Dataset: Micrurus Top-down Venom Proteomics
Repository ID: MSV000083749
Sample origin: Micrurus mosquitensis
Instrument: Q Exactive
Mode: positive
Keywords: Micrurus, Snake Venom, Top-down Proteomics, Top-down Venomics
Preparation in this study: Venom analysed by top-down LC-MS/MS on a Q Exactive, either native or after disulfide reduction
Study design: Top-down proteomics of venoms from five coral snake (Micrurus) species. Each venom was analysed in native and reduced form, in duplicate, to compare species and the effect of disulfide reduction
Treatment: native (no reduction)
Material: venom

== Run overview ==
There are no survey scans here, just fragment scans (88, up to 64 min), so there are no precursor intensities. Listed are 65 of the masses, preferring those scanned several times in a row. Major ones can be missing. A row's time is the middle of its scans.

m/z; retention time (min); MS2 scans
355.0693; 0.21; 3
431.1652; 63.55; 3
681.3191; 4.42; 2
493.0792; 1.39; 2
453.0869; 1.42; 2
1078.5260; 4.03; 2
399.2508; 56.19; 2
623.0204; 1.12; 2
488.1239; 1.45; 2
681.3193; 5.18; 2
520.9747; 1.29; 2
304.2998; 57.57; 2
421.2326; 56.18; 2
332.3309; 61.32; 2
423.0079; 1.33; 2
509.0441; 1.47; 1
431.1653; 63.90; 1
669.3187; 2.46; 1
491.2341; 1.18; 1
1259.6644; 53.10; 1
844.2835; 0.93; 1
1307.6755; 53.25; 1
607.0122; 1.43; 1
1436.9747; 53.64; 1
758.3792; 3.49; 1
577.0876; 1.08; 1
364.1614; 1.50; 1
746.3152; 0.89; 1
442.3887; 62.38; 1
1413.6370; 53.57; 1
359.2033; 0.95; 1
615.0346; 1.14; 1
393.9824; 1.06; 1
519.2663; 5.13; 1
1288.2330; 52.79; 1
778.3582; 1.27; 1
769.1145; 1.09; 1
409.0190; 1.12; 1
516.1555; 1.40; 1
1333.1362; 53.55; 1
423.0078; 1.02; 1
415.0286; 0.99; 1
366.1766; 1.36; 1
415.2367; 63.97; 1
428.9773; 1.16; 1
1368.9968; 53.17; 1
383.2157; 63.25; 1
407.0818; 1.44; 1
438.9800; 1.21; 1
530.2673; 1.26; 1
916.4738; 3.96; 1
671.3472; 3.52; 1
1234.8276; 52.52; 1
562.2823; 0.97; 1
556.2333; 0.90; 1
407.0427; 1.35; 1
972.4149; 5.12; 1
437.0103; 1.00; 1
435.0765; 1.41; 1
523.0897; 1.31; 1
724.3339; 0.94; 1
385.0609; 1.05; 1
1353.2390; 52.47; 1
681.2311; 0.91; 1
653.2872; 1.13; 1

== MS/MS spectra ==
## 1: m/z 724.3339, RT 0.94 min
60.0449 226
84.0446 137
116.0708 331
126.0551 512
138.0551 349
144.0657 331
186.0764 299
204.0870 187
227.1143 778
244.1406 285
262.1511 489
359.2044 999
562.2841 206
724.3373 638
Ion C28H50N7O15+, likely [M+H]+ of C28H49N7O15; structure open. Estimated probability 0.94.
Peak formulas, by exact mass: 60.0449: C2H6NO+; 84.0446: C4H6NO+; 116.0708: C5H10NO2+; 126.0551: C6H8NO2+; 138.0551: C7H8NO2+; 144.0657: C6H10NO3+; 186.0764: C8H12NO4+; 204.0870: C8H14NO5+; 227.1143: C9H15N4O3+; 244.1406: C9H18N5O3+; 262.1511: C9H20N5O4+; 359.2044: C14H27N6O5+; 562.2841: C22H40N7O10+ (loss of C6H10O5); 724.3373: C28H50N7O15+ precursor

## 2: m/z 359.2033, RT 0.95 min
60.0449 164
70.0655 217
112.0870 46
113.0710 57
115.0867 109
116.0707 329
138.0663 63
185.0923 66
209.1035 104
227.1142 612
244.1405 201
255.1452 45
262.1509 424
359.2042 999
Ion C14H27N6O5+, likely [M+H]+ of C14H26N6O5; structure open. Estimated probability 0.98.
Ranked candidates for C14H26N6O5 [M+H]+: 48% Ser-Arg-Pro, NC(N)=NCCCC(NC(=O)C(N)CO)C(=O)N1CCCC1C(=O)O; 52% not listed
Peak formulas, by exact mass: 60.0449: C2H6NO+; 70.0655: C4H8N+; 112.0870: C5H10N3+; 113.0710: C5H9N2O+; 115.0867: C5H11N2O+; 116.0707: C5H10NO2+; 138.0663: C6H8N3O+; 185.0923: C8H13N2O3+ (loss of C6H14N4O2); 209.1035: C9H13N4O2+ (loss of C5H14N2O3); 227.1142: C9H15N4O3+ (loss of C5H12N2O2); 244.1405: C9H18N5O3+ (loss of C5H9NO2); 255.1452: C11H19N4O3+ (loss of C3H8N2O2); 262.1509: C9H20N5O4+ (loss of C5H7NO); 359.2042: C14H27N6O5+ precursor

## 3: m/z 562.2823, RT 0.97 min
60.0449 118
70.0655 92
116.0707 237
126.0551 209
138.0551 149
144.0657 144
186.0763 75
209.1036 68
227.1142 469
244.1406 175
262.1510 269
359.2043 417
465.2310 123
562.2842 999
Ion C22H40N7O10+, likely [M+H]+ of C22H39N7O10; structure open. Estimated probability 1.00.
Ranked candidates for C22H39N7O10 [M+H]+: 18% CC(=O)NC1C(OCC(N)C(=O)NC(CCCNC(=N)N)C(=O)N2CCCC2C(=O)O)OC(CO)C(O)C1O (in silico); 82% not listed
Peak formulas, by exact mass: 60.0449: C2H6NO+; 70.0655: C4H8N+; 116.0707: C5H10NO2+; 126.0551: C6H8NO2+; 138.0551: C7H8NO2+; 144.0657: C6H10NO3+; 186.0763: C8H12NO4+; 209.1036: C9H13N4O2+; 227.1142: C9H15N4O3+; 244.1406: C9H18N5O3+; 262.1510: C9H20N5O4+; 359.2043: C14H27N6O5+; 465.2310: C17H33N6O9+ (loss of C5H7NO); 562.2842: C22H40N7O10+ precursor

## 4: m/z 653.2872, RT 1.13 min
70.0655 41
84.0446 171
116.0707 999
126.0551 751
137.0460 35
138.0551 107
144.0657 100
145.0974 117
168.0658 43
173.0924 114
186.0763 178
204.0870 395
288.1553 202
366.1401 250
Ion C26H45N4O15+, likely [M+H]+ of C26H44N4O15; structure open. Estimated probability 0.97.
Ranked candidates for C26H44N4O15 [M+H]+: 18% CC(=O)NC1C(OC(C)C(N)C(=O)NC(C)C(=O)N2CCCC2C(=O)O)OC(CO)C(O)C1OC1OC(CO)C(O)C(O)C1O (in silico); 82% not listed
Peak formulas, by exact mass: 70.0655: C4H8N+; 84.0446: C4H6NO+; 116.0707: C5H10NO2+; 126.0551: C6H8NO2+; 138.0551: C7H8NO2+; 144.0657: C6H10NO3+; 145.0974: C6H13N2O2+; 168.0658: C8H10NO3+; 173.0924: C7H13N2O3+; 186.0763: C8H12NO4+; 204.0870: C8H14NO5+; 288.1553: C12H22N3O5+; 366.1401: C14H24NO10+

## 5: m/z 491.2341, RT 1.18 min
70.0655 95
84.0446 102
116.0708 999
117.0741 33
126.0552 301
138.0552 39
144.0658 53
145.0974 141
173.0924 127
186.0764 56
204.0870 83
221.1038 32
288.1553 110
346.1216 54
Ion C20H35N4O10+, likely [M+H]+ of C20H34N4O10; structure open. Estimated probability 1.00.
Ranked candidates for C20H34N4O10 [M+H]+: 18% CC(=O)NC1C(OC(C)C(N)C(=O)NC(C)C(=O)N2CCCC2C(=O)O)OC(CO)C(O)C1O (in silico); 82% not listed
Peak formulas, by exact mass: 70.0655: C4H8N+; 84.0446: C4H6NO+; 116.0708: C5H10NO2+; 126.0552: C6H8NO2+; 144.0658: C6H10NO3+; 145.0974: C6H13N2O2+; 173.0924: C7H13N2O3+; 186.0764: C8H12NO4+; 204.0870: C8H14NO5+; 288.1553: C12H22N3O5+

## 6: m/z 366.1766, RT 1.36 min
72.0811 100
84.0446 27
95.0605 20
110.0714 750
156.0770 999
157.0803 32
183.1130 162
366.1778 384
Tentatively CC(C)C(NC(=O)C(N)CCC(=O)O)C(=O)NC(Cc1cnc[nH]1)C(=O)O or a related isomer (C16H25N5O6, [M+H-H2O]+). Estimated probability 0.51.
Ranked candidates: 41% CC(C)C(NC(=O)C(N)CCC(=O)O)C(=O)NC(Cc1cnc[nH]1)C(=O)O as [M+H-H2O]+; 6% CC(C)C(NC(=O)C1CCC(=O)N1)C(=O)NC(Cc1cnc[nH]1)C(=O)O as [M+H]+ (in silico); 53% not listed
Peak formulas, by exact mass: 72.0811: C4H10N+; 110.0714: C5H8N3+; 156.0770: C6H10N3O2+; 183.1130: C9H15N2O2+ (loss of C7H9N3O3); 366.1778: C16H24N5O5+ precursor

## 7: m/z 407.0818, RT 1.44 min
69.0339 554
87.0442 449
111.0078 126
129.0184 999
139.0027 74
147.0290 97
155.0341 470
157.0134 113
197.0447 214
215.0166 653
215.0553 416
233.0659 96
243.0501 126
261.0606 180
Ion C15H19O13+, likely [M+H]+ of C15H18O13; structure open. Estimated probability 0.81.
Peak formulas, by exact mass: 69.0339: C4H5O+; 87.0442: C4H7O2+; 111.0078: C5H3O3+; 129.0184: C5H5O4+; 147.0290: C5H7O5+; 155.0341: C7H7O4+; 157.0134: C6H5O5+; 197.0447: C9H9O5+; 215.0553: C9H11O6+ (loss of C6H8O7); 233.0659: C9H13O7+ (loss of C6H6O6); 243.0501: C10H11O7+ (loss of C5H8O6); 261.0606: C10H13O8+ (loss of C5H6O5)

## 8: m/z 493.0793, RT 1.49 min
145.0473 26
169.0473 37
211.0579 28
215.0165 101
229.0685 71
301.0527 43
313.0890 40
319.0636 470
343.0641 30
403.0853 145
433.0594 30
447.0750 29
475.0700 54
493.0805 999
Ion C16H22NaO16+, likely [M+Na]+ of C16H22O16; structure open. Estimated probability 0.99. Likely class: Carboxylic acids and derivatives.
Ranked candidates for C16H22O16 [M+Na]+: 18% O=C(O)CC(O)(CC(=O)OCC(O)C(O)COC(=O)CC(O)(CC(=O)O)C(=O)O)C(=O)O (in silico); 3% O=C(O)CC(O)(CC(=O)OCC(O)C(CO)OC(=O)CC(O)(CC(=O)O)C(=O)O)C(=O)O (in silico); 79% not listed
Peak formulas, by exact mass: 145.0473: C4H10NaO4+; 169.0473: C6H10NaO4+; 211.0579: C8H12NaO5+; 215.0165: C6H8NaO7+; 229.0685: C8H14NaO6+; 301.0527: C10H14NaO9+ (loss of C6H8O7); 313.0890: C12H18NaO8+ (loss of C4H4O8); 319.0636: C10H16NaO10+ (loss of C6H6O6); 343.0641: C12H16NaO10+ (loss of C4H6O6); 403.0853: C14H20NaO12+ (loss of C2H2O4); 433.0594: C14H18NaO14+ (loss of C2H4O2); 447.0750: C15H20NaO14+ (loss of CH2O2); 475.0700: C16H20NaO15+ (loss of H2O); 493.0805: C16H22NaO16+ precursor

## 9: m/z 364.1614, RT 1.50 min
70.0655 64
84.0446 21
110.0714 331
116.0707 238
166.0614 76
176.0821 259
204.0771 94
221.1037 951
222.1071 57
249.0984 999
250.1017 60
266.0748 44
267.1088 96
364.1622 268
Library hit: Pglu-his-pro; C16H21N5O5; [M+H]+; O=C1CCC(C(=O)NC(Cc2cnc[nH]2)C(=O)N2CCCC2C(=O)O)N1.
Peak formulas, by exact mass: 70.0655: C4H8N+ pyrrolinium (proline/pyrrolidine immonium); 84.0446: C4H6NO+ from *C1CCC(=O)N1; 110.0714: C5H8N3+ histidine immonium; 116.0707: C5H10NO2+; 166.0614: C7H8N3O2+ (loss of C9H14N2O3); 176.0821: C9H10N3O+ (loss of C7H12N2O4); 204.0771: C10H10N3O2+ (loss of C6H12N2O3); 221.1037: C10H13N4O2+ from *C(Cc1cnc[nH]1)NC(=O)C1CCC(=O)N1; 249.0984: C11H13N4O3+ (loss of C5H9NO2); 267.1088: C11H15N4O4+ (loss of C5H7NO); 364.1622: C16H22N5O5+ precursor

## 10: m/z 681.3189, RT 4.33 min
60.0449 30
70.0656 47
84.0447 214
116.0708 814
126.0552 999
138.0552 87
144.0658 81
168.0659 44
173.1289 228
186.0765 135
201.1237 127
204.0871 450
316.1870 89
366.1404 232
Ion C28H49N4O15+, likely [M+H]+ of C28H48N4O15; structure open. Estimated probability 0.84.
Peak formulas, by exact mass: 70.0656: C4H8N+; 84.0447: C4H6NO+; 116.0708: C5H10NO2+; 126.0552: C6H8NO2+; 138.0552: C7H8NO2+; 144.0658: C6H10NO3+; 168.0659: C8H10NO3+; 173.1289: C8H17N2O2+; 186.0765: C8H12NO4+; 201.1237: C9H17N2O3+; 204.0871: C8H14NO5+; 316.1870: C14H26N3O5+; 366.1404: C14H24NO10+

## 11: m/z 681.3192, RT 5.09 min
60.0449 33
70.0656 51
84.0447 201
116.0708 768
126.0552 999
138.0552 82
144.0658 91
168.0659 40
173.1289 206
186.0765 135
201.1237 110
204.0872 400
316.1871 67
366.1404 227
Ion C28H49N4O15+, likely [M+H]+ of C28H48N4O15; structure open. Estimated probability 0.84.
Peak formulas, by exact mass: 70.0656: C4H8N+; 84.0447: C4H6NO+; 116.0708: C5H10NO2+; 126.0552: C6H8NO2+; 138.0552: C7H8NO2+; 144.0658: C6H10NO3+; 168.0659: C8H10NO3+; 173.1289: C8H17N2O2+; 186.0765: C8H12NO4+; 201.1237: C9H17N2O3+; 204.0872: C8H14NO5+; 316.1871: C14H26N3O5+; 366.1404: C14H24NO10+

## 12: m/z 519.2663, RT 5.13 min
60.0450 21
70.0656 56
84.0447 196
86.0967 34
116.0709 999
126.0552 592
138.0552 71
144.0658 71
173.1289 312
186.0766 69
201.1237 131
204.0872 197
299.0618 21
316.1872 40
Ion C22H39N4O10+, likely [M+H]+ of C22H38N4O10; structure open. Estimated probability 1.00. Likely class: Carboxylic acids and derivatives.
Peak formulas, by exact mass: 70.0656: C4H8N+; 84.0447: C4H6NO+; 116.0709: C5H10NO2+; 126.0552: C6H8NO2+; 138.0552: C7H8NO2+; 144.0658: C6H10NO3+; 173.1289: C8H17N2O2+; 186.0766: C8H12NO4+; 201.1237: C9H17N2O3+; 204.0872: C8H14NO5+

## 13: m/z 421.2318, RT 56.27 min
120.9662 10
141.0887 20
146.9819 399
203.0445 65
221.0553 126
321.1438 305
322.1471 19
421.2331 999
Ion C18H39NaO7P+, likely [M+Na]+ of C18H39O7P; structure open. Estimated probability 1.00.
Ranked candidates for C18H39O7P [M+Na]+: 17% Tri(butoxyethyl)phosphate, CCCCOCCOP(=O)(OCCOCCCC)OCCOCCCC; 83% not listed
Peak formulas, by exact mass: 141.0887: C6H14NaO2+; 146.9819: C2H5NaO4P+; 203.0445: C6H13NaO4P+; 221.0553: C6H15NaO5P+; 321.1438: C12H27NaO6P+ (loss of C6H12O); 421.2331: C18H39NaO7P+ precursor

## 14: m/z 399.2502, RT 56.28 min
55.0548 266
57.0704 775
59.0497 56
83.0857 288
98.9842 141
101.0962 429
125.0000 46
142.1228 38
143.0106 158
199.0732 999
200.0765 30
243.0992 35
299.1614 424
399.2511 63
Comes out with scan 13, and the two masses fit one molecule, C18H39O7P, as [M+Na]+ there and [M+H]+ here. Tri(butoxyethyl)phosphate, CCCCOCCOP(=O)(OCCOCCCC)OCCOCCCC; C18H39O7P, [M+H]+. No standard was run. Estimated probability 0.97.
Ranked candidates for C18H39O7P [M+H]+: 97% Tri(butoxyethyl)phosphate, CCCCOCCOP(=O)(OCCOCCCC)OCCOCCCC; 3% not listed
Peak formulas, by exact mass: 55.0548: C4H7+; 57.0704: C4H9+ from *CCCC; 59.0497: C3H7O+; 83.0857: C6H11+; 98.9842: H4O4P+; 101.0962: C6H13O+ from *CCOCCCC; 125.0000: C2H6O4P+; 143.0106: C2H8O5P+; 199.0732: C6H16O5P+; 299.1614: C12H28O6P+ from *OP(=O)(OCCOCCCC)OCCOCCCC; 399.2511: C18H40O7P+ precursor

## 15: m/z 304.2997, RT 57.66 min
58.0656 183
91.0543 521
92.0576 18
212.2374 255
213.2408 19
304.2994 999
[M]+ of C21H38N: Benzododecinium, CCCCCCCCCCCC[N+](C)(C)Cc1ccccc1, or an isomer much like it. Estimated probability 0.97. Likely class: Benzene and substituted derivatives.
Peak formulas, by exact mass: 58.0656: C3H8N+; 91.0543: C7H7+; 212.2374: C14H30N+ (loss of C7H8); 304.2994: C21H38N+ precursor

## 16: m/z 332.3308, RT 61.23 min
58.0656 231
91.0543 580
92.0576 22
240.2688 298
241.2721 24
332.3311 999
[M]+ of C23H42N: Benzyl-dimethyl-tetradecylammonium, CCCCCCCCCCCCCC[N+](C)(C)Cc1ccccc1, or an isomer much like it. Estimated probability 0.97.
Peak formulas, by exact mass: 58.0656: C3H8N+; 91.0543: C7H7+; 240.2688: C16H34N+ (loss of C7H8); 332.3311: C23H42N+ precursor

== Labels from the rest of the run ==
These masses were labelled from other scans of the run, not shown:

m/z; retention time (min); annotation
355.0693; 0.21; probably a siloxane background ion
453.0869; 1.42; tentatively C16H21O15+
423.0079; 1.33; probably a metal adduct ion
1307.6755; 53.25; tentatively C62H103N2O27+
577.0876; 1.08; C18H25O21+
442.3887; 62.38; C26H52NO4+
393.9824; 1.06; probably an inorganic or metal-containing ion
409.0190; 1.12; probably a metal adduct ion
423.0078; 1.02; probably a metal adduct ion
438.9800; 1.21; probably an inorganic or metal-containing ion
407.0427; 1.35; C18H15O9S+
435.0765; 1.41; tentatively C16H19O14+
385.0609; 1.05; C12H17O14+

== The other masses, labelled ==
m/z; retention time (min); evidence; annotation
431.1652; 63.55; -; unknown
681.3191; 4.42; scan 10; probably C28H48N4O15 [M+H]+
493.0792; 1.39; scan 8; probably C16H22O16 [M+Na]+
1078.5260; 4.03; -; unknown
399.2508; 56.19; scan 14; Tri(butoxyethyl)phosphate, C18H39O7P [M+H]+, usually a lab contaminant
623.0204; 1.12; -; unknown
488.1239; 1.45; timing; probably [M+NH4]+ of the molecule that gives 493.0792 (C16H22O16)
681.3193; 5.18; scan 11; probably C28H48N4O15 [M+H]+
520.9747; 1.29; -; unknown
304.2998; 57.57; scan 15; Benzododecinium or an isomer, C21H38N [M]+, usually a lab contaminant
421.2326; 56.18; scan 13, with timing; probably [M+Na]+ of the molecule that gives 399.2508 (Tri(butoxyethyl)phosphate), usually a lab contaminant
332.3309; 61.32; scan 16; Benzyl-dimethyl-tetradecylammonium or an isomer, C23H42N [M]+, usually a lab contaminant
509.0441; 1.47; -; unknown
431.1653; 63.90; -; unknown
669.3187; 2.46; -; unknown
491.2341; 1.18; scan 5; probably C20H34N4O10 [M+H]+
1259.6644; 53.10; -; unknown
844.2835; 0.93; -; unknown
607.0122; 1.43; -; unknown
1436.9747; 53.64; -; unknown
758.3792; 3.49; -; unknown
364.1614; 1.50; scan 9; putatively Pglu-his-pro, C16H21N5O5 [M+H]+
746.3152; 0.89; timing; probably [M+Na]+ of the molecule that gives 724.3339 (C28H49N7O15)
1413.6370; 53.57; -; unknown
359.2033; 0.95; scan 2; probably C14H26N6O5 [M+H]+
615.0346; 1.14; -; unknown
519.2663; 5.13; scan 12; probably C22H38N4O10 [M+H]+
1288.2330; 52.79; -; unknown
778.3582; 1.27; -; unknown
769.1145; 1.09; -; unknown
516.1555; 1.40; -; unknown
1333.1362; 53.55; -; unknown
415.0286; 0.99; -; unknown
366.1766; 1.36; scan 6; tentatively CC(C)C(NC(=O)C(N)CCC(=O)O)C(=O)NC(Cc1cnc[nH]1)C(=O)O or an isomer, C16H25N5O6 [M+H-H2O]+
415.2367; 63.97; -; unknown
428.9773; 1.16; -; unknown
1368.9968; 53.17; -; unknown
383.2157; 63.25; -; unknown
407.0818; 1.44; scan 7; probably C15H18O13 [M+H]+
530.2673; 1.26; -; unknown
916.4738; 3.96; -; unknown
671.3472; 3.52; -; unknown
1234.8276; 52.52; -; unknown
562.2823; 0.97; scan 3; probably C22H39N7O10 [M+H]+
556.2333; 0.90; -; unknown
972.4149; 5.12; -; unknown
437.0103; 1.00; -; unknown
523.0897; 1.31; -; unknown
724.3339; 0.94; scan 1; probably C28H49N7O15 [M+H]+
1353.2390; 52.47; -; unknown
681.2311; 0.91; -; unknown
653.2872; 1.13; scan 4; probably C26H44N4O15 [M+H]+

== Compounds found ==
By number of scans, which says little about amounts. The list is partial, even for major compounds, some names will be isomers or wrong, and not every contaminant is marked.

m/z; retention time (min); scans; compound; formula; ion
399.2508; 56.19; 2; Tri(butoxyethyl)phosphate, usually a lab contaminant; C18H39O7P; [M+H]+
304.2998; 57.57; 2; Benzododecinium or an isomer, usually a lab contaminant; C21H38N; [M]+
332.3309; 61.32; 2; Benzyl-dimethyl-tetradecylammonium or an isomer, usually a lab contaminant; C23H42N; [M]+
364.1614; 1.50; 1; putatively Pglu-his-pro; C16H21N5O5; [M+H]+
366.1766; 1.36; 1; tentatively CC(C)C(NC(=O)C(N)CCC(=O)O)C(=O)NC(Cc1cnc[nH]1)C(=O)O or an isomer; C16H25N5O6; [M+H-H2O]+